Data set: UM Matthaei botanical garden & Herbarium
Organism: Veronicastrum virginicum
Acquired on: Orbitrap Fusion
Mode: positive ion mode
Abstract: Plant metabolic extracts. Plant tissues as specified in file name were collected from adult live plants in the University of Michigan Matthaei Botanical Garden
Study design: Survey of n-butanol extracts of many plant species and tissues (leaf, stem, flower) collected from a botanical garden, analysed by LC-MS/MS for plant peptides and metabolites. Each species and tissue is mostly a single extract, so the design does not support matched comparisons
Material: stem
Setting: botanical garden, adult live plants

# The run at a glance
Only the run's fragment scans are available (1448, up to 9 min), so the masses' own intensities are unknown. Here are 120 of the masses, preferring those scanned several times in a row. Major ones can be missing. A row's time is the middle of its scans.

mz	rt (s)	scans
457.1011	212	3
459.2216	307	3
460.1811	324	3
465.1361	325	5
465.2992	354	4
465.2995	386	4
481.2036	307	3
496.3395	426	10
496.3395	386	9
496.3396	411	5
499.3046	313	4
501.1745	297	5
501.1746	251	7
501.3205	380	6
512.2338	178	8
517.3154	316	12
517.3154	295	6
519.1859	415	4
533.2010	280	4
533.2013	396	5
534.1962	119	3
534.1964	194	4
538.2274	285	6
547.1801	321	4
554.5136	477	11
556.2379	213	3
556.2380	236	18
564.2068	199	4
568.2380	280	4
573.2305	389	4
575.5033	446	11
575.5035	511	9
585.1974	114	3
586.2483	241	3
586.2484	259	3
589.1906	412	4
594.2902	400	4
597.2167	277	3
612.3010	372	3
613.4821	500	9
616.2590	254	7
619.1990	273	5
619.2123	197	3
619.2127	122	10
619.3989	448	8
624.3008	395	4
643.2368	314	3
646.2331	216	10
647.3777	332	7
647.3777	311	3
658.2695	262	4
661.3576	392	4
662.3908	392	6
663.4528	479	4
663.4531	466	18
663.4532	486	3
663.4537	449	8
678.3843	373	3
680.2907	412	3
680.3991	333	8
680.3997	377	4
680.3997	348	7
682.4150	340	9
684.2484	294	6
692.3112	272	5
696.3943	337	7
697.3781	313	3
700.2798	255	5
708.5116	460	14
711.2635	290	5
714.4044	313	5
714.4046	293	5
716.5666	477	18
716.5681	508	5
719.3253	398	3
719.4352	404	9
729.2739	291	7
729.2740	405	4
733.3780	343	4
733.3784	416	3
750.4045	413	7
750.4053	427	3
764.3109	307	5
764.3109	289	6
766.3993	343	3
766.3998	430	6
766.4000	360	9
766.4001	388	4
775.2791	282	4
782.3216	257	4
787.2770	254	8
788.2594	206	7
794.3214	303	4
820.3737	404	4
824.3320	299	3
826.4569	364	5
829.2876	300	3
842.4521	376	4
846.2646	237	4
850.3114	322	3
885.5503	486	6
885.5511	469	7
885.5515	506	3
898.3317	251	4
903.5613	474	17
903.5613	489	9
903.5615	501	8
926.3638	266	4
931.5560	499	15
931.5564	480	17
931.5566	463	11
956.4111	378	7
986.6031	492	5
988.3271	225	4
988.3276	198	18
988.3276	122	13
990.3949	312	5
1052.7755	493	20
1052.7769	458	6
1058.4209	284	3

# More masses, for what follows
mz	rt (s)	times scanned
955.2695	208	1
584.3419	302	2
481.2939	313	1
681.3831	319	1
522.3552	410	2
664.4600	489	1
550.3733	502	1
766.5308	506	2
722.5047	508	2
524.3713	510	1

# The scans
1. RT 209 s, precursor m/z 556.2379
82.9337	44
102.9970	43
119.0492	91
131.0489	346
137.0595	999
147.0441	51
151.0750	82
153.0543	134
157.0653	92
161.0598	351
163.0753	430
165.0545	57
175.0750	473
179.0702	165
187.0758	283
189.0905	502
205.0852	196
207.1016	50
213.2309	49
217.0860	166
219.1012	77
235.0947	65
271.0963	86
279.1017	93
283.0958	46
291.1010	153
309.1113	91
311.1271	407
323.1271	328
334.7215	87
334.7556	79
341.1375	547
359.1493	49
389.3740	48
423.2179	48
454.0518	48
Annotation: C26H34O12, [M+NH4]+: c1cc(O)c(OC)cc1C(O)C1COC(c2ccc(OC3OC(CO)C(O)C(O)C3O)c(OC)c2)C1CO or an isomer (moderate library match). The isomer COc1ccc(C(OC2OC(CO)C(O)C(O)C2O)C(CO)Oc2ccc(C=CCO)cc2OC)cc1O fits about as well. Class: Lignans, neolignans and related compounds > Lignan glycosides.
Peak assignments:
  137.0595 C8H9O2+
  153.0543 C8H9O3+
  157.0653 C11H9O+
  163.0753 C10H11O2+
  175.0750 C11H11O2+
  187.0758 C12H11O2+
  189.0905 C12H13O2+
  205.0852 C12H13O3+
  207.1016 C12H15O3+
  217.0860 C13H13O3+
  271.0963 C16H15O4+
  279.1017 C18H15O3+
  291.1010 C19H15O3+

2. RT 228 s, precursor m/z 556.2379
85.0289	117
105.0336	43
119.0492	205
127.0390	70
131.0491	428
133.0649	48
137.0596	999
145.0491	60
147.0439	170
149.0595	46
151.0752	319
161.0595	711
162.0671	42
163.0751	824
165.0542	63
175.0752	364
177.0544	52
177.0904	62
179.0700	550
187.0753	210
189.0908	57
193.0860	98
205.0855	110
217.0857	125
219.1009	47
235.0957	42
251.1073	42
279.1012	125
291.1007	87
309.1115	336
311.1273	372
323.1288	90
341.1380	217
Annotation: Tentatively COc1cc(C(OC2OC(CO)C(O)C(O)C2O)C(CO)Oc2ccc(C=CCO)cc2OC)ccc1O or a related isomer (C26H34O12, [M+NH4]+).
Peak assignments:
  85.0289 C4H5O2+
  105.0336 C7H5O+
  119.0492 C8H7O+
  127.0390 C6H7O3+
  131.0491 C9H7O+
  133.0649 C9H9O+
  137.0596 C8H9O2+
  145.0491 C6H9O4+
  147.0439 C9H7O2+
  149.0595 C9H9O2+
  151.0752 C9H11O2+
  161.0595 C10H9O2+
  163.0751 C10H11O2+
  165.0542 C9H9O3+
  175.0752 C11H11O2+
  177.0544 C10H9O3+
  177.0904 C11H13O2+
  179.0700 C10H11O3+
  187.0753 C12H11O2+
  189.0908 C12H13O2+
  193.0860 C11H13O3+
  205.0855 C12H13O3+
  217.0857 C13H13O3+
  219.1009 C13H15O3+
  235.0957 C13H15O4+
  251.1073 C17H15O2+
  279.1012 C18H15O3+
  291.1007 C19H15O3+

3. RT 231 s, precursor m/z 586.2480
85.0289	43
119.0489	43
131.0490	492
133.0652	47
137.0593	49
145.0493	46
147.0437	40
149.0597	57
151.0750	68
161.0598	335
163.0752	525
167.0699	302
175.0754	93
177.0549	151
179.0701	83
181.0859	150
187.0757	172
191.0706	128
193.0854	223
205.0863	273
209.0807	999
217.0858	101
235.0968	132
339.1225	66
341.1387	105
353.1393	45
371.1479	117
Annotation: Tentatively COc1cc(C=CCO)ccc1OC(CO)C(OC1OC(CO)C(O)C(O)C1O)c1cc(OC)c(O)c(OC)c1 or a related isomer (C27H36O13, [M+NH4]+).
Ranked candidates for C27H36O13 [M+NH4]+:
  COc1cc(C=CCO)ccc1OC(CO)C(OC1OC(CO)C(O)C(O)C1O)c1cc(OC)c(O)c(OC)c1: 15%
  COc1cc(C=CCO)ccc1OC(CO)C(O)c1cc(OC)c(OC2OC(CO)C(O)C(O)C2O)c(OC)c1: 7%
  Guaiacylglycerol beta-sinapyl ether 7-O-glucoside, COc1cc(C(OC2OC(CO)C(O)C(O)C2O)C(CO)Oc2c(OC)cc(C=CCO)cc2OC)ccc1O: 4%
  Citrusin B, COc1cc(C(O)C(CO)Oc2c(OC)cc(C=CCO)cc2OC)ccc1OC1OC(CO)C(O)C(O)C1O: 3%
  none of these: 71%
Peak assignments:
  85.0289 C4H5O2+
  119.0489 C8H7O+
  131.0490 C9H7O+
  133.0652 C9H9O+
  137.0593 C8H9O2+
  145.0493 C6H9O4+
  147.0437 C9H7O2+
  149.0597 C9H9O2+
  151.0750 C9H11O2+
  161.0598 C10H9O2+
  163.0752 C10H11O2+
  167.0699 C9H11O3+
  175.0754 C11H11O2+
  177.0549 C10H9O3+
  179.0701 C10H11O3+
  181.0859 C10H13O3+
  187.0757 C12H11O2+
  191.0706 C11H11O3+
  193.0854 C11H13O3+
  205.0863 C12H13O3+
  209.0807 C11H13O4+
  217.0858 C13H13O3+
  235.0968 C13H15O4+

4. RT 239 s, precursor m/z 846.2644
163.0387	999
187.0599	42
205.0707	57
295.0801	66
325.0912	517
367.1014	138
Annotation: Tentatively O=C(C=Cc1ccc(OC2OC(CO)C(O)C(O)C2O)c(O)c1)OCC1OC(OC(=O)C=Cc2ccc(OC3OC(CO)C(O)C(O)C3O)c(O)c2)C(O)C(O)C1O or a related isomer (C36H44O22, [M+NH4]+).
Peak assignments:
  163.0387 C9H7O3+
  187.0599 C8H11O5+
  205.0707 C8H13O6+
  295.0801 C14H15O7+
  325.0912 C15H17O8+
  367.1014 C17H19O9+

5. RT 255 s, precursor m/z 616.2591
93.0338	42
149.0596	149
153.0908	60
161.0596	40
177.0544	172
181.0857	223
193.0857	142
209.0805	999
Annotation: Tentatively COc1cc(C=CCO)cc(OC)c1OC(CO)C(O)c1cc(OC)c(OC2OC(CO)C(O)C(O)C2O)c(OC)c1 or a related isomer (C28H38O14, [M+NH4]+). Likely class: Lignan glycosides.
Ranked candidates for C28H38O14 [M+NH4]+:
  COc1cc(C=CCO)cc(OC)c1OC(CO)C(O)c1cc(OC)c(OC2OC(CO)C(O)C(O)C2O)c(OC)c1: 11%
  COc1cc(C(O)C(COC2OC(CO)C(O)C(O)C2O)Oc2c(OC)cc(C=CCO)cc2OC)cc(OC)c1O: 9%
  COc1cc(C(O)C(CO)Oc2c(OC)cc(C=CCOC3OC(CO)C(O)C(O)C3O)cc2OC)cc(OC)c1O: 4%
  COc1cc(C(O)C(COC2C(O)OC(CO)C(O)C2O)Oc2c(OC)cc(C=CCO)cc2OC)cc(OC)c1O: 3%
  none of these: 73%
Peak assignments:
  93.0338 C6H5O+
  149.0596 C9H9O2+
  153.0908 C9H13O2+
  161.0596 C10H9O2+
  177.0544 C10H9O3+
  181.0857 C10H13O3+
  193.0857 C11H13O3+
  209.0805 C11H13O4+

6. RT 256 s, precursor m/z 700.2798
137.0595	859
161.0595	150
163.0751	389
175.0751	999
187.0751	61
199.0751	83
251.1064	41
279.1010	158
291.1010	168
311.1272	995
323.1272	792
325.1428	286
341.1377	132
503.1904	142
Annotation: Tentatively COc1cc(C2Oc3c(OC)cc(C=CCOC4OC(CO)C(O)C(O)C4O)cc3C2CO)ccc1OC1OC(CO)C(O)C(O)C1O or a related isomer (C32H42O16, [M+NH4]+). Likely class: 2-arylbenzofuran flavonoids.
Peak assignments:
  137.0595 C8H9O2+
  161.0595 C10H9O2+
  163.0751 C10H11O2+
  175.0751 C11H11O2+
  187.0751 C12H11O2+
  199.0751 C13H11O2+
  251.1064 C17H15O2+
  279.1010 C18H15O3+
  291.1010 C19H15O3+
  311.1272 C19H19O4+
  323.1272 C20H19O4+
  325.1428 C20H21O4+
  341.1377 C20H21O5+
  503.1904 C26H31O10+

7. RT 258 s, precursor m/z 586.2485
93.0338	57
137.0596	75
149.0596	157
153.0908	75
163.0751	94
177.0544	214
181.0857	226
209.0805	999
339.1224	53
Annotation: Tentatively Citrusin B, COc1cc(C(O)C(CO)Oc2c(OC)cc(C=CCO)cc2OC)ccc1OC1OC(CO)C(O)C(O)C1O or a related isomer (C27H36O13, [M+NH4]+).
Ranked candidates for C27H36O13 [M+NH4]+:
  Citrusin B, COc1cc(C(O)C(CO)Oc2c(OC)cc(C=CCO)cc2OC)ccc1OC1OC(CO)C(O)C(O)C1O: 30%
  Guaiacylglycerol beta-sinapyl ether 7-O-glucoside, COc1cc(C(OC2OC(CO)C(O)C(O)C2O)C(CO)Oc2c(OC)cc(C=CCO)cc2OC)ccc1O: 11%
  COc1cc(C(O)C(CO)Oc2c(OC)cc(C=CCOC3OC(CO)C(O)C(O)C3O)cc2OC)ccc1O: 3%
  none of these: 56%
Peak assignments:
  93.0338 C6H5O+
  137.0596 C8H9O2+
  149.0596 C9H9O2+
  153.0908 C9H13O2+
  163.0751 C10H11O2+
  177.0544 C10H9O3+
  181.0857 C10H13O3+
  209.0805 C11H13O4+

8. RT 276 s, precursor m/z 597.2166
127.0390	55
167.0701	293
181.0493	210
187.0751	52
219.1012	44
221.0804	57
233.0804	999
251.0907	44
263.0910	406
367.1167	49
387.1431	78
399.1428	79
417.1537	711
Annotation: Tentatively COc1cc(C(=O)C2COC(c3cc(OC)c(OC4OC(CO)C(O)C(O)C4O)c(OC)c3)C2CO)cc(OC)c1O or a related isomer (C28H36O14, [M+H]+). Likely class: Lignan glycosides.
Peak assignments:
  127.0390 C6H7O3+
  167.0701 C9H11O3+
  181.0493 C9H9O4+
  187.0751 C12H11O2+
  219.1012 C13H15O3+
  221.0804 C12H13O4+
  233.0804 C13H13O4+
  251.0907 C13H15O5+
  263.0910 C14H15O5+
  387.1431 C21H23O7+
  399.1428 C22H23O7+
  417.1537 C22H25O8+

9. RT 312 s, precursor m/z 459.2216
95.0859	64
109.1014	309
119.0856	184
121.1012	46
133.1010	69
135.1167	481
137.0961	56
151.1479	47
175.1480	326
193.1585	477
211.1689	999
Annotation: Tentatively CC1=CC(=O)CC(C)(C)C1CCC(C)OC1OC(COC(=O)CC(=O)O)C(O)C(O)C1O or a related isomer (C22H34O10, [M+H]+). Likely class: Fatty Acyls.
Peak assignments:
  95.0859 C7H11+
  109.1014 C8H13+
  119.0856 C9H11+
  121.1012 C9H13+
  133.1010 C10H13+
  135.1167 C10H15+
  137.0961 C9H13O+
  151.1479 C11H19+
  175.1480 C13H19+
  193.1585 C13H21O+
  211.1689 C13H23O2+

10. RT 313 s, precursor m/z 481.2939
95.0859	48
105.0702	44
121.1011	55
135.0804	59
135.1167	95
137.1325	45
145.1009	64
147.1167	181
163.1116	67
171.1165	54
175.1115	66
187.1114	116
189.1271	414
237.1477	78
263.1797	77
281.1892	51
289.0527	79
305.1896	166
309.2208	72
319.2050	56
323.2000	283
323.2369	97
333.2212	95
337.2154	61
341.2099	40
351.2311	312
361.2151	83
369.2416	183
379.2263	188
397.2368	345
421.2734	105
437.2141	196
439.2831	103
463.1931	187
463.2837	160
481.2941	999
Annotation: Tentatively Cucurbitacin D, CC(C)(O)C=CC(=O)C(C)(O)C1C(O)CC2(C)C3CC=C4C(CC(O)C(=O)C4(C)C)C3(C)C(=O)CC12C or a related isomer (C30H44O7, [M+H-2H2O]+). This scan alone may not settle the call.
Ranked candidates:
  Cucurbitacin D, CC(C)(O)C=CC(=O)C(C)(O)C1C(O)CC2(C)C3CC=C4C(CC(O)C(=O)C4(C)C)C3(C)C(=O)CC12C as [M+H-2H2O]+: 22%
  C=C(C)C=CC(=O)C(C)(O)C1C(O)CC2(C)C3CC=C4C(CC(O)C(=O)C4(C)C)C3(C)C(=O)CC12C as [M+H-H2O]+: 12%
  none of these: 66%
Peak assignments:
  95.0859 C7H11+
  105.0702 C8H9+
  121.1011 C9H13+
  135.0804 C9H11O+
  135.1167 C10H15+
  137.1325 C10H17+
  145.1009 C11H13+
  147.1167 C11H15+
  163.1116 C11H15O+
  171.1165 C13H15+
  175.1115 C12H15O+
  187.1114 C13H15O+
  189.1271 C13H17O+
  237.1477 C14H21O3+
  263.1797 C20H23+
  281.1892 C20H25O+
  305.1896 C22H25O+
  309.2208 C22H29O+
  319.2050 C23H27O+
  323.2000 C22H27O2+
  323.2369 C23H31O+
  333.2212 C24H29O+
  337.2154 C23H29O2+
  341.2099 C22H29O3+
  351.2311 C24H31O2+
  361.2151 C25H29O2+
  369.2416 C24H33O3+
  379.2263 C25H31O3+
  397.2368 C25H33O4+ (loss of C5H8O)
  421.2734 C28H37O3+ (loss of C2H4O2)
  439.2831 C28H39O4+ (loss of C2H2O)
  463.2837 C30H39O4+ (loss of H2O)
  481.2941 C30H41O5+ (precursor)

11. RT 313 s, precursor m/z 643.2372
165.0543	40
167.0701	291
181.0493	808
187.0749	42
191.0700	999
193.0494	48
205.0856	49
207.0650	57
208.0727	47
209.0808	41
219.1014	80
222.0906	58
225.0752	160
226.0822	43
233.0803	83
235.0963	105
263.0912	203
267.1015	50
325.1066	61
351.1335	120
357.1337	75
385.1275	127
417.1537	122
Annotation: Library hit: HDPP-syringaresinol; C33H38O13; [M+H]+; COc1cc(C(=O)C(CO)Oc2c(OC)cc(C3OCC4C(c5cc(OC)c(O)c(OC)c5)OCC34)cc2OC)cc(OC)c1O.
Peak assignments:
  165.0543 C9H9O3+
  167.0701 C9H11O3+
  181.0493 C9H9O4+ (piece *C(=O)c1cc(OC)c(O)c(OC)c1)
  187.0749 C12H11O2+
  191.0700 C11H11O3+
  193.0494 C10H9O4+
  205.0856 C12H13O3+
  207.0650 C11H11O4+
  209.0808 C11H13O4+
  219.1014 C13H15O3+
  225.0752 C11H13O5+ (piece *C(CO)C(=O)c1cc(OC)c(O)c(OC)c1)
  233.0803 C13H13O4+
  235.0963 C13H15O4+
  263.0912 C14H15O5+
  267.1015 C17H15O3+
  325.1066 C19H17O5+
  357.1337 C20H21O6+
  385.1275 C21H21O7+
  417.1537 C22H25O8+

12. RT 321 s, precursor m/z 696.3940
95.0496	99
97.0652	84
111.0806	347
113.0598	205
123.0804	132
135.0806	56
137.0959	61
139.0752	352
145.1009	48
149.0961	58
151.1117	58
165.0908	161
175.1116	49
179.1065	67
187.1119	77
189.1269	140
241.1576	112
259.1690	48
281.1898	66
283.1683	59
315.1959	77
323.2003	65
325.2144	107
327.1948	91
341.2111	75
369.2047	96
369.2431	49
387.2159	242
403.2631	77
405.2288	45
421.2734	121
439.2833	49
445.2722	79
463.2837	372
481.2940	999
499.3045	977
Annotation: Tentative: arvenin III (C36H54O12, [M+NH4]+), CC(C)(O)C=CC(=O)C(C)(O)C1C(O)CC2(C)C3CC=C4C(CC(OC5OC(CO)C(O)C(O)C5O)C(=O)C4(C)C)C3(C)C(=O)CC12C, or a close isomer. Compound class: Lipids and lipid-like molecules / Steroids and steroid derivatives.
Peak assignments:
  111.0806 C7H11O+
  113.0598 C6H9O2+
  139.0752 C8H11O2+
  165.0908 C10H13O2+
  369.2047 C23H29O4+
  387.2159 C23H31O5+
  499.3045 C30H43O6+

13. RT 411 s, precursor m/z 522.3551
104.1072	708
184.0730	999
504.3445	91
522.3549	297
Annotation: LPC 18:1, C26H52NO7P, [M+H]+; lysophosphatidylcholine by its class-specific fragments.
Peak assignments:
  104.1072 C5H14NO+
  184.0730 C5H15NO4P+
  504.3445 C26H51NO6P+ (loss of H2O)
  522.3549 C26H53NO7P+ (precursor)

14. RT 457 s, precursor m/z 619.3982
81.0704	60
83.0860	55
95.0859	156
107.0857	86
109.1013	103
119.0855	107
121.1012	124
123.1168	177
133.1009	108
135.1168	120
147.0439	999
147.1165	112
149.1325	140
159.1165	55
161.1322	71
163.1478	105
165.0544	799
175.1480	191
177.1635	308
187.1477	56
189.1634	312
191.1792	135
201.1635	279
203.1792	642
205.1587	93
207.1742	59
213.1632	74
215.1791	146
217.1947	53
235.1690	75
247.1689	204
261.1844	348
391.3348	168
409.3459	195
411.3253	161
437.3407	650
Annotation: Tentatively 3-O-cis-Coumaroylmaslinic acid, CC1(C)CCC2(C(=O)O)CCC3(C)C(=CCC4C5(C)CC(O)C(OC(=O)C=Cc6ccc(O)cc6)C(C)(C)C5CCC43C)C2C1 or a related isomer (C39H54O6, [M+H]+). Likely class: Prenol lipids.
Ranked candidates for C39H54O6 [M+H]+:
  3-O-cis-Coumaroylmaslinic acid, CC1(C)CCC2(C(=O)O)CCC3(C)C(=CCC4C5(C)CC(O)C(OC(=O)C=Cc6ccc(O)cc6)C(C)(C)C5CCC43C)C2C1: 17%
  CC1CCC2(C(=O)O)CCC3(C)C(=CCC4C5(C)CC(O)C(OC(=O)C=Cc6ccc(O)cc6)C(C)(C)C5CCC43C)C2C1C: 9%
  none of these: 74%
Peak assignments:
  81.0704 C6H9+
  83.0860 C6H11+
  95.0859 C7H11+
  107.0857 C8H11+
  109.1013 C8H13+
  119.0855 C9H11+
  121.1012 C9H13+
  123.1168 C9H15+
  133.1009 C10H13+
  135.1168 C10H15+
  147.0439 C9H7O2+
  147.1165 C11H15+
  149.1325 C11H17+
  159.1165 C12H15+
  161.1322 C12H17+
  163.1478 C12H19+
  165.0544 C9H9O3+
  175.1480 C13H19+
  177.1635 C13H21+
  187.1477 C14H19+
  189.1634 C14H21+
  191.1792 C14H23+
  201.1635 C15H21+
  203.1792 C15H23+
  205.1587 C14H21O+
  207.1742 C14H23O+
  213.1632 C16H21+
  215.1791 C16H23+
  217.1947 C16H25+
  235.1690 C15H23O2+
  247.1689 C16H23O2+
  261.1844 C17H25O2+
  391.3348 C29H43+
  409.3459 C29H45O+
  411.3253 C28H43O2+
  437.3407 C30H45O2+

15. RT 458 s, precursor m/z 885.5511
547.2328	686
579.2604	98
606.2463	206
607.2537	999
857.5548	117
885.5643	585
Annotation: Tentatively Pheophytin-b, C=Cc1c(C)c2cc3nc(c4c5[nH]c(cc6nc(cc1[nH]2)C(C=O)=C6CC)c(C)c5C(=O)C4C(=O)OC)C(CCC(=O)OCC=C(C)CCCC(C)CCCC(C)CCCC(C)C)C3C or a related isomer (C55H72N4O6, [M+H]+). Likely class: Tetrapyrroles and derivatives.
Peak assignments:
  547.2328 C33H31N4O4+
  579.2604 C34H35N4O5+
  606.2463 C35H34N4O6+•
  607.2537 C35H35N4O6+
  857.5548 C54H73N4O5+ (loss of CO)

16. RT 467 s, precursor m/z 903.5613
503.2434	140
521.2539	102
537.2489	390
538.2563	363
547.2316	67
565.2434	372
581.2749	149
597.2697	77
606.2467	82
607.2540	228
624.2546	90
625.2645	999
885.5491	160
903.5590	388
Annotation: Tentatively C=Cc1c(C)c2cc3nc(c4c5nc(cc6[nH]c(cc1[nH]2)c(C)c6CC)C(C)=C5C(=O)OC4(O)C(=O)OC)C(CCC(=O)OCC=C(C)CCCC(C)CCCC(C)CCCC(C)C)C3C or a related isomer (C55H74N4O7, [M+H]+). Likely class: Tetrapyrroles and derivatives.
Peak assignments:
  537.2489 C32H33N4O4+
  538.2563 C29H36N3O7+
  565.2434 C33H33N4O5+
  581.2749 C34H37N4O5+
  597.2697 C34H37N4O6+
  606.2467 C37H36NO7+
  607.2540 C35H35N4O6+
  625.2645 C35H37N4O7+
  885.5491 C55H73N4O6+ (loss of H2O)
  903.5590 C55H75N4O7+ (precursor)

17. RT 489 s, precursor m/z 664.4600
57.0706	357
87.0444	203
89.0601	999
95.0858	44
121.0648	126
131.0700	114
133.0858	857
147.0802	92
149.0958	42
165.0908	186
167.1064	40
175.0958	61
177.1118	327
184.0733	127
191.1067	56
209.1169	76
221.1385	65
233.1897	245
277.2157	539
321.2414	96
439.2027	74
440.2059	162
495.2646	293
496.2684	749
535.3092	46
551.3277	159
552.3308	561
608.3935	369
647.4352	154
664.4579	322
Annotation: Tentatively Oxtoxynol-10, CC(C)(C)CC(C)(C)c1ccc(OCCOCCOCCOCCOCCOCCOCCOCCOCCOCCO)cc1 (C34H62O11, [M+NH4]+).
Ranked candidates for C34H62O11 [M+NH4]+:
  Oxtoxynol-10, CC(C)(C)CC(C)(C)c1ccc(OCCOCCOCCOCCOCCOCCOCCOCCOCCOCCO)cc1: 52%
  CCCCCCCCc1ccccc1OCCOCCOCCOCCOCCOCCOCCOCCOCCOCCO: 3%
  CCCCCC(C)(C)c1ccc(OCCOCCOCCOCCOCCOCCOCCOCCOCCOCCO)cc1: 3%
  none of these: 42%
Peak assignments:
  57.0706 C4H9+
  87.0444 C4H7O2+
  89.0601 C4H9O2+
  95.0858 C7H11+
  121.0648 C8H9O+
  131.0700 C6H11O3+
  133.0858 C6H13O3+
  147.0802 C10H11O+
  149.0958 C10H13O+
  165.0908 C10H13O2+
  167.1064 C10H15O2+
  175.0958 C8H15O4+
  177.1118 C8H17O4+
  191.1067 C12H15O2+
  209.1169 C12H17O3+
  221.1385 C10H21O5+
  233.1897 C16H25O+
  277.2157 C18H29O2+
  321.2414 C20H33O3+
  535.3092 C26H47O11+
  647.4352 C34H63O11+ (loss of NH3)
  664.4579 C34H66NO11+ (precursor)

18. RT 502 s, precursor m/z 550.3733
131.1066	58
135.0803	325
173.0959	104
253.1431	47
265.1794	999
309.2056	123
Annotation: Tentatively CCCCOCCOCC(O)COc1ccc(C(C)(C)c2ccc(OCC(O)COCCCC)cc2)cc1 (C31H48O7, [M+NH4]+). Likely class: Benzene and substituted derivatives.
Ranked candidates for C31H48O7 [M+NH4]+:
  CCCCOCCOCC(O)COc1ccc(C(C)(C)c2ccc(OCC(O)COCCCC)cc2)cc1: 65%
  CC(C)COCCOCC(O)COc1ccc(C(C)(C)c2ccc(OCC(O)COCC(C)C)cc2)cc1 (in silico): 3%
  none of these: 32%
Peak assignments:
  131.1066 C7H15O2+
  135.0803 C9H11O+
  173.0959 C12H13O+
  253.1431 C14H21O4+
  265.1794 C16H25O3+
  309.2056 C18H29O4+

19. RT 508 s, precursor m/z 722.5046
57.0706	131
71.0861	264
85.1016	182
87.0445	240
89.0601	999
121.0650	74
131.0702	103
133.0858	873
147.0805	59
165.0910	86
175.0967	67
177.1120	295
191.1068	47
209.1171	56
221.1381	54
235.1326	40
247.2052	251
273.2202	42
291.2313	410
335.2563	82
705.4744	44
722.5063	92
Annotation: Tentatively CCCCCCCCCc1ccc(OCCOCCOCCOCCOCCOCCOCCOCCOCCOCCOCCO)cc1 or a related isomer (C37H68O12, [M+NH4]+). Likely class: Phenol ethers.
Ranked candidates for C37H68O12 [M+NH4]+:
  CCCCCCCCCc1ccc(OCCOCCOCCOCCOCCOCCOCCOCCOCCOCCOCCO)cc1: 37%
  CCCCCCC(C)(C)c1ccc(OCCOCCOCCOCCOCCOCCOCCOCCOCCOCCOCCO)cc1: 11%
  CCC(C)CCC(CC)c1ccc(OCCOCCOCCOCCOCCOCCOCCOCCOCCOCCOCCO)cc1: 6%
  none of these: 46%
Peak assignments:
  57.0706 C4H9+
  71.0861 C5H11+
  85.1016 C6H13+
  87.0445 C4H7O2+
  89.0601 C4H9O2+
  121.0650 C8H9O+
  131.0702 C6H11O3+
  133.0858 C6H13O3+
  147.0805 C10H11O+
  165.0910 C10H13O2+
  175.0967 C8H15O4+
  177.1120 C8H17O4+
  191.1068 C12H15O2+
  209.1171 C12H17O3+
  221.1381 C10H21O5+
  235.1326 C14H19O3+
  247.2052 C17H27O+
  273.2202 C19H29O+
  291.2313 C19H31O2+
  722.5063 C37H72NO12+ (precursor)

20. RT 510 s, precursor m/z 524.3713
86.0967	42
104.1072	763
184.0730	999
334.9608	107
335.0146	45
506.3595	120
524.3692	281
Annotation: Lipid: LPC 18:0 (C26H54NO7P, [M+H]+).
Peak assignments:
  86.0967 C5H12N+
  104.1072 C5H14NO+
  184.0730 C5H15NO4P+
  506.3595 C26H53NO6P+ (loss of H2O)
  524.3692 C26H55NO7P+ (precursor)

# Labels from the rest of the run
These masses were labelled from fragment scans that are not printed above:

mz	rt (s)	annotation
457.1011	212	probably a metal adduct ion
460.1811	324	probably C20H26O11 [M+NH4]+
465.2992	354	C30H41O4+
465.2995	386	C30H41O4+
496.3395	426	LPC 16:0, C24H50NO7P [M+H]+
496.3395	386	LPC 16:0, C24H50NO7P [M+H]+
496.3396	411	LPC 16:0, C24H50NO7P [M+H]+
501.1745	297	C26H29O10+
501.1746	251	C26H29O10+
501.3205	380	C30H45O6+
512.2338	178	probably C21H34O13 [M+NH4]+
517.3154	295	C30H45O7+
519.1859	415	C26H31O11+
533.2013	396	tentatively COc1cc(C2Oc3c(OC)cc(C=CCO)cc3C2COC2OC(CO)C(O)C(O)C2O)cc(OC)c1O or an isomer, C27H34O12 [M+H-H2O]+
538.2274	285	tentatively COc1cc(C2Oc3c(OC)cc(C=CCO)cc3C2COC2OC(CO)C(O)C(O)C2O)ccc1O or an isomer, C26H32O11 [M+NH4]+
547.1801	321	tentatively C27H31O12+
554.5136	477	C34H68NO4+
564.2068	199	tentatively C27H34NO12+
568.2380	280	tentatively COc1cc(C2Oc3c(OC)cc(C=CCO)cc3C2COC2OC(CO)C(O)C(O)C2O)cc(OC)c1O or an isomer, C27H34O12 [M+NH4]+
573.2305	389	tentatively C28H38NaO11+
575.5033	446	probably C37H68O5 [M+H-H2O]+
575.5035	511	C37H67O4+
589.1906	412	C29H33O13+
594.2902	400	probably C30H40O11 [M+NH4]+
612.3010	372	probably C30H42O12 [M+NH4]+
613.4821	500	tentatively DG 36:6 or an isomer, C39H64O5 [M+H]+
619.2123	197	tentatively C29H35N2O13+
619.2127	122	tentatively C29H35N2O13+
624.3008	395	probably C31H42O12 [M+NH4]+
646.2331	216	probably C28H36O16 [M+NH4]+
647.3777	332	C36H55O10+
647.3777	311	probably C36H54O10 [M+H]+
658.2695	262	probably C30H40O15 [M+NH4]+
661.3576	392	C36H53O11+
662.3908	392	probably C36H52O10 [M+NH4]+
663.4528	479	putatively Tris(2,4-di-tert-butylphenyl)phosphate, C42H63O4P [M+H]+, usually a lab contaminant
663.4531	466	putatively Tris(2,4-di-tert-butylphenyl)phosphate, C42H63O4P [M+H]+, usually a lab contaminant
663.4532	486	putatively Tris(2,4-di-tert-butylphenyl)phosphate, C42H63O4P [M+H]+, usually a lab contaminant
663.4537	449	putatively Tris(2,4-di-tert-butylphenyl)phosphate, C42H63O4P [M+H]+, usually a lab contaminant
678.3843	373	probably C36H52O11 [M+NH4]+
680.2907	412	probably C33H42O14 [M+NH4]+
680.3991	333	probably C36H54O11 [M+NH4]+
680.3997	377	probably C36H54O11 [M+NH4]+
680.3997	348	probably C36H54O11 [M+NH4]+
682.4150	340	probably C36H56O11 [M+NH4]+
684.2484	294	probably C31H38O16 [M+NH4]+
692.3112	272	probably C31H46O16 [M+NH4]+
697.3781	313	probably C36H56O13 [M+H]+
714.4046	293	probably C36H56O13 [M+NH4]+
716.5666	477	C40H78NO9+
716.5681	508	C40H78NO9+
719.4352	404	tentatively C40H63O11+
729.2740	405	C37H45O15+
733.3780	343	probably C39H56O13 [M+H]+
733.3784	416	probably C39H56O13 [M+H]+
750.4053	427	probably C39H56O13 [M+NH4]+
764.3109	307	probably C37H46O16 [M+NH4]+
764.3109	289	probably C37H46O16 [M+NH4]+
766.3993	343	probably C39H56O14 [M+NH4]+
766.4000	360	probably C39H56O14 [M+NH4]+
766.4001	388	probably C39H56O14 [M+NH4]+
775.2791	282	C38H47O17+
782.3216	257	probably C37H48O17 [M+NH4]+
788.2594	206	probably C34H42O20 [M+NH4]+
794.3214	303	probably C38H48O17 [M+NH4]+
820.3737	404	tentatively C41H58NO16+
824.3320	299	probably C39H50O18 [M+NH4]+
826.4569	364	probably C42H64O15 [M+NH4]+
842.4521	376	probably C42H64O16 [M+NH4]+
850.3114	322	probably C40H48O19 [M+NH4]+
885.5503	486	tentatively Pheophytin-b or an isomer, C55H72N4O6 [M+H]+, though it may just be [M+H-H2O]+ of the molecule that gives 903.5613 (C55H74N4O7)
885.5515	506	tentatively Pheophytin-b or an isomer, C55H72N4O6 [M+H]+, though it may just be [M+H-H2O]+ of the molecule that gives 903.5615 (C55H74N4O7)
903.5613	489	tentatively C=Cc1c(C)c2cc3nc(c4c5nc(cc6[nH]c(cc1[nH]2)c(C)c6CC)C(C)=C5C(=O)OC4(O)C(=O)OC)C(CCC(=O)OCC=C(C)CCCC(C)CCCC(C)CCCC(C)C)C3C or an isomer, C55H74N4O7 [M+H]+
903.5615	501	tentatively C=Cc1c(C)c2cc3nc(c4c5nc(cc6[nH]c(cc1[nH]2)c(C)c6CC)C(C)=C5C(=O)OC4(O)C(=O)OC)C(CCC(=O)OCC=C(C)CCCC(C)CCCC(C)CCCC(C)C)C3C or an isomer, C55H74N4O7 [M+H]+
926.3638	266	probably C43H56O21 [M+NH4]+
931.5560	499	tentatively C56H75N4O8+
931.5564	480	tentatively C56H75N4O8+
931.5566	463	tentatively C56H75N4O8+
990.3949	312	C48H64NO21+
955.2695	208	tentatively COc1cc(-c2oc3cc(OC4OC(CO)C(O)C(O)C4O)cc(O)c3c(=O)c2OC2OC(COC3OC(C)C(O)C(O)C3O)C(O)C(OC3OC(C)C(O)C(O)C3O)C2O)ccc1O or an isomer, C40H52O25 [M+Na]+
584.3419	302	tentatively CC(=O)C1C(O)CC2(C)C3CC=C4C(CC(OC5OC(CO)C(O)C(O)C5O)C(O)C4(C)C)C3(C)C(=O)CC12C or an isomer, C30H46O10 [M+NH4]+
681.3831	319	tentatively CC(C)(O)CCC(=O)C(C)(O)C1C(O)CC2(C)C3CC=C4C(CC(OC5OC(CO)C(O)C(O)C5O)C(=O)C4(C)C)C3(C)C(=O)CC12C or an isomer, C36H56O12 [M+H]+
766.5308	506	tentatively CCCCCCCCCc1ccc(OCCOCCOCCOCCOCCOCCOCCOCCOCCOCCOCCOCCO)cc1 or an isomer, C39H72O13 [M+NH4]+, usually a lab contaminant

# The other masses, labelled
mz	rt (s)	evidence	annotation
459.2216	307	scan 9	tentatively CC1=CC(=O)CC(C)(C)C1CCC(C)OC1OC(COC(=O)CC(=O)O)C(O)C(O)C1O or an isomer, C22H34O10 [M+H]+
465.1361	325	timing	probably [M+Na]+ of the molecule that gives 460.1811 (C20H26O11)
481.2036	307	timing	probably [M+Na]+ of the molecule that gives 459.2216 (C22H34O10)
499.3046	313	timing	probably [M+H-H2O]+ of the molecule that gives 481.2939 (tentatively Cucurbitacin D or an isomer)
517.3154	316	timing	probably [M+H]+ of the molecule that gives 481.2939 (tentatively Cucurbitacin D or an isomer)
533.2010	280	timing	probably [M+H-H2O]+ of the molecule that gives 568.2380 (C27H34O12)
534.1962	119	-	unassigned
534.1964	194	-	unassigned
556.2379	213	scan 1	tentatively COc1cc(C(O)C2COC(c3ccc(OC4OC(CO)C(O)C(O)C4O)c(OC)c3)C2CO)ccc1O or an isomer, C26H34O12 [M+NH4]+
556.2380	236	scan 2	tentatively COc1cc(C(OC2OC(CO)C(O)C(O)C2O)C(CO)Oc2ccc(C=CCO)cc2OC)ccc1O or an isomer, C26H34O12 [M+NH4]+
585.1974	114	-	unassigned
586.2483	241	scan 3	tentatively COc1cc(C=CCO)ccc1OC(CO)C(OC1OC(CO)C(O)C(O)C1O)c1cc(OC)c(O)c(OC)c1 or an isomer, C27H36O13 [M+NH4]+
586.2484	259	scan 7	tentatively Citrusin B or an isomer, C27H36O13 [M+NH4]+
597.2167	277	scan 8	tentatively COc1cc(C(=O)C2COC(c3cc(OC)c(OC4OC(CO)C(O)C(O)C4O)c(OC)c3)C2CO)cc(OC)c1O or an isomer, C28H36O14 [M+H]+
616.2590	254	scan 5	tentatively COc1cc(C=CCO)cc(OC)c1OC(CO)C(O)c1cc(OC)c(OC2OC(CO)C(O)C(O)C2O)c(OC)c1 or an isomer, C28H38O14 [M+NH4]+
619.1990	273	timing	probably [M+Na]+ of the molecule that gives 597.2167 (C28H36O14)
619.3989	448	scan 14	tentatively 3-O-cis-Coumaroylmaslinic acid or an isomer, C39H54O6 [M+H]+
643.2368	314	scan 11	putatively HDPP-syringaresinol, C33H38O13 [M+H]+
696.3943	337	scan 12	tentatively arvenin III or an isomer, C36H54O12 [M+NH4]+
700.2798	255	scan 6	tentatively COc1cc(C2Oc3c(OC)cc(C=CCOC4OC(CO)C(O)C(O)C4O)cc3C2CO)ccc1OC1OC(CO)C(O)C(O)C1O or an isomer, C32H42O16 [M+NH4]+
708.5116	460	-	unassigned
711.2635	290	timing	probably [M+H-2H2O]+ of the molecule that gives 764.3109 (C37H46O16)
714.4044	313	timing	probably [M+NH4]+ of the molecule that gives 697.3781 (C36H56O13)
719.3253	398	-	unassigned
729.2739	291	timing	probably [M+H-H2O]+ of the molecule that gives 764.3109 (C37H46O16)
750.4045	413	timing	probably [M+NH4]+ of the molecule that gives 733.3784 (C39H56O13)
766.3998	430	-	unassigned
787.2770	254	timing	probably [M+Na]+ of the molecule that gives 782.3216 (C37H48O17)
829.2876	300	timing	probably [M+Na]+ of the molecule that gives 824.3320 (C39H50O18)
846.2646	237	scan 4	tentatively O=C(C=Cc1ccc(OC2OC(CO)C(O)C(O)C2O)c(O)c1)OCC1OC(OC(=O)C=Cc2ccc(OC3OC(CO)C(O)C(O)C3O)c(O)c2)C(O)C(O)C1O or an isomer, C36H44O22 [M+NH4]+
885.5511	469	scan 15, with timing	tentatively Pheophytin-b or an isomer, C55H72N4O6 [M+H]+, though it may just be [M+H-H2O]+ of the molecule that gives 903.5613 (C55H74N4O7)
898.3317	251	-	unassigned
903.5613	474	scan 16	tentatively C=Cc1c(C)c2cc3nc(c4c5nc(cc6[nH]c(cc1[nH]2)c(C)c6CC)C(C)=C5C(=O)OC4(O)C(=O)OC)C(CCC(=O)OCC=C(C)CCCC(C)CCCC(C)CCCC(C)C)C3C or an isomer, C55H74N4O7 [M+H]+
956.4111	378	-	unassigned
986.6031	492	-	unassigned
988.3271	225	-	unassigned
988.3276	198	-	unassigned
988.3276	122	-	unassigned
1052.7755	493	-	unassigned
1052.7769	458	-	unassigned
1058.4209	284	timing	probably [2M+NH4]+ of the molecule that gives 538.2274 (C26H32O11)
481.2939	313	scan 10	tentatively Cucurbitacin D or an isomer, C30H44O7 [M+H-2H2O]+
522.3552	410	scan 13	LPC 18:1, C26H52NO7P [M+H]+
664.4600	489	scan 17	tentatively Oxtoxynol-10, C34H62O11 [M+NH4]+, usually a lab contaminant
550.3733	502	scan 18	tentatively CCCCOCCOCC(O)COc1ccc(C(C)(C)c2ccc(OCC(O)COCCCC)cc2)cc1, C31H48O7 [M+NH4]+, usually a lab contaminant
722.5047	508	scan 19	tentatively CCCCCCCCCc1ccc(OCCOCCOCCOCCOCCOCCOCCOCCOCCOCCOCCO)cc1 or an isomer, C37H68O12 [M+NH4]+, usually a lab contaminant
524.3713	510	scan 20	LPC 18:0, C26H54NO7P [M+H]+

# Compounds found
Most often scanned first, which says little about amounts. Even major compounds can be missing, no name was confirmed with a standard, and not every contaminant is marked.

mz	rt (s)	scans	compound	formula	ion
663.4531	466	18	putatively Tris(2,4-di-tert-butylphenyl)phosphate, usually a lab contaminant	C42H63O4P	[M+H]+
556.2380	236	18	tentatively COc1cc(C(OC2OC(CO)C(O)C(O)C2O)C(CO)Oc2ccc(C=CCO)cc2OC)ccc1O or an isomer	C26H34O12	[M+NH4]+
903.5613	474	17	tentatively C=Cc1c(C)c2cc3nc(c4c5nc(cc6[nH]c(cc1[nH]2)c(C)c6CC)C(C)=C5C(=O)OC4(O)C(=O)OC)C(CCC(=O)OCC=C(C)CCCC(C)CCCC(C)CCCC(C)C)C3C or an isomer	C55H74N4O7	[M+H]+
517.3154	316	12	tentatively Cucurbitacin D or an isomer	C30H44O7	probably [M+H]+
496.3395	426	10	LPC 16:0	C24H50NO7P	[M+H]+
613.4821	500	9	tentatively DG 36:6 or an isomer	C39H64O5	[M+H]+
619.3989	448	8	tentatively 3-O-cis-Coumaroylmaslinic acid or an isomer	C39H54O6	[M+H]+
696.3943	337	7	tentatively arvenin III or an isomer	C36H54O12	[M+NH4]+
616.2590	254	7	tentatively COc1cc(C=CCO)cc(OC)c1OC(CO)C(O)c1cc(OC)c(OC2OC(CO)C(O)C(O)C2O)c(OC)c1 or an isomer	C28H38O14	[M+NH4]+
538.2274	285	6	tentatively COc1cc(C2Oc3c(OC)cc(C=CCO)cc3C2COC2OC(CO)C(O)C(O)C2O)ccc1O or an isomer	C26H32O11	[M+NH4]+
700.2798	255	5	tentatively COc1cc(C2Oc3c(OC)cc(C=CCOC4OC(CO)C(O)C(O)C4O)cc3C2CO)ccc1OC1OC(CO)C(O)C(O)C1O or an isomer	C32H42O16	[M+NH4]+
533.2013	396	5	tentatively COc1cc(C2Oc3c(OC)cc(C=CCO)cc3C2COC2OC(CO)C(O)C(O)C2O)cc(OC)c1O or an isomer	C27H34O12	[M+H-H2O]+
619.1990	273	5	tentatively COc1cc(C(=O)C2COC(c3cc(OC)c(OC4OC(CO)C(O)C(O)C4O)c(OC)c3)C2CO)cc(OC)c1O or an isomer	C28H36O14	probably [M+Na]+
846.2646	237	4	tentatively O=C(C=Cc1ccc(OC2OC(CO)C(O)C(O)C2O)c(O)c1)OCC1OC(OC(=O)C=Cc2ccc(OC3OC(CO)C(O)C(O)C3O)c(O)c2)C(O)C(O)C1O or an isomer	C36H44O22	[M+NH4]+
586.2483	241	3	tentatively COc1cc(C=CCO)ccc1OC(CO)C(OC1OC(CO)C(O)C(O)C1O)c1cc(OC)c(O)c(OC)c1 or an isomer	C27H36O13	[M+NH4]+
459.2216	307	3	tentatively CC1=CC(=O)CC(C)(C)C1CCC(C)OC1OC(COC(=O)CC(=O)O)C(O)C(O)C1O or an isomer	C22H34O10	[M+H]+
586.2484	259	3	tentatively Citrusin B or an isomer	C27H36O13	[M+NH4]+
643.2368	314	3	putatively HDPP-syringaresinol	C33H38O13	[M+H]+
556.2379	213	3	tentatively COc1cc(C(O)C2COC(c3ccc(OC4OC(CO)C(O)C(O)C4O)c(OC)c3)C2CO)ccc1O or an isomer	C26H34O12	[M+NH4]+
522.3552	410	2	LPC 18:1	C26H52NO7P	[M+H]+
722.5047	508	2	tentatively CCCCCCCCCc1ccc(OCCOCCOCCOCCOCCOCCOCCOCCOCCOCCOCCO)cc1 or an isomer, usually a lab contaminant	C37H68O12	[M+NH4]+
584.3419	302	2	tentatively CC(=O)C1C(O)CC2(C)C3CC=C4C(CC(OC5OC(CO)C(O)C(O)C5O)C(O)C4(C)C)C3(C)C(=O)CC12C or an isomer	C30H46O10	[M+NH4]+
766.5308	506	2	tentatively CCCCCCCCCc1ccc(OCCOCCOCCOCCOCCOCCOCCOCCOCCOCCOCCOCCO)cc1 or an isomer, usually a lab contaminant	C39H72O13	[M+NH4]+
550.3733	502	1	tentatively CCCCOCCOCC(O)COc1ccc(C(C)(C)c2ccc(OCC(O)COCCCC)cc2)cc1, usually a lab contaminant	C31H48O7	[M+NH4]+
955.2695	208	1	tentatively COc1cc(-c2oc3cc(OC4OC(CO)C(O)C(O)C4O)cc(O)c3c(=O)c2OC2OC(COC3OC(C)C(O)C(O)C3O)C(O)C(OC3OC(C)C(O)C(O)C3O)C2O)ccc1O or an isomer	C40H52O25	[M+Na]+
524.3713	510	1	LPC 18:0	C26H54NO7P	[M+H]+
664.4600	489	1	tentatively Oxtoxynol-10, usually a lab contaminant	C34H62O11	[M+NH4]+
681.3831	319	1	tentatively CC(C)(O)CCC(=O)C(C)(O)C1C(O)CC2(C)C3CC=C4C(CC(OC5OC(CO)C(O)C(O)C5O)C(=O)C4(C)C)C3(C)C(=O)CC12C or an isomer	C36H56O12	[M+H]+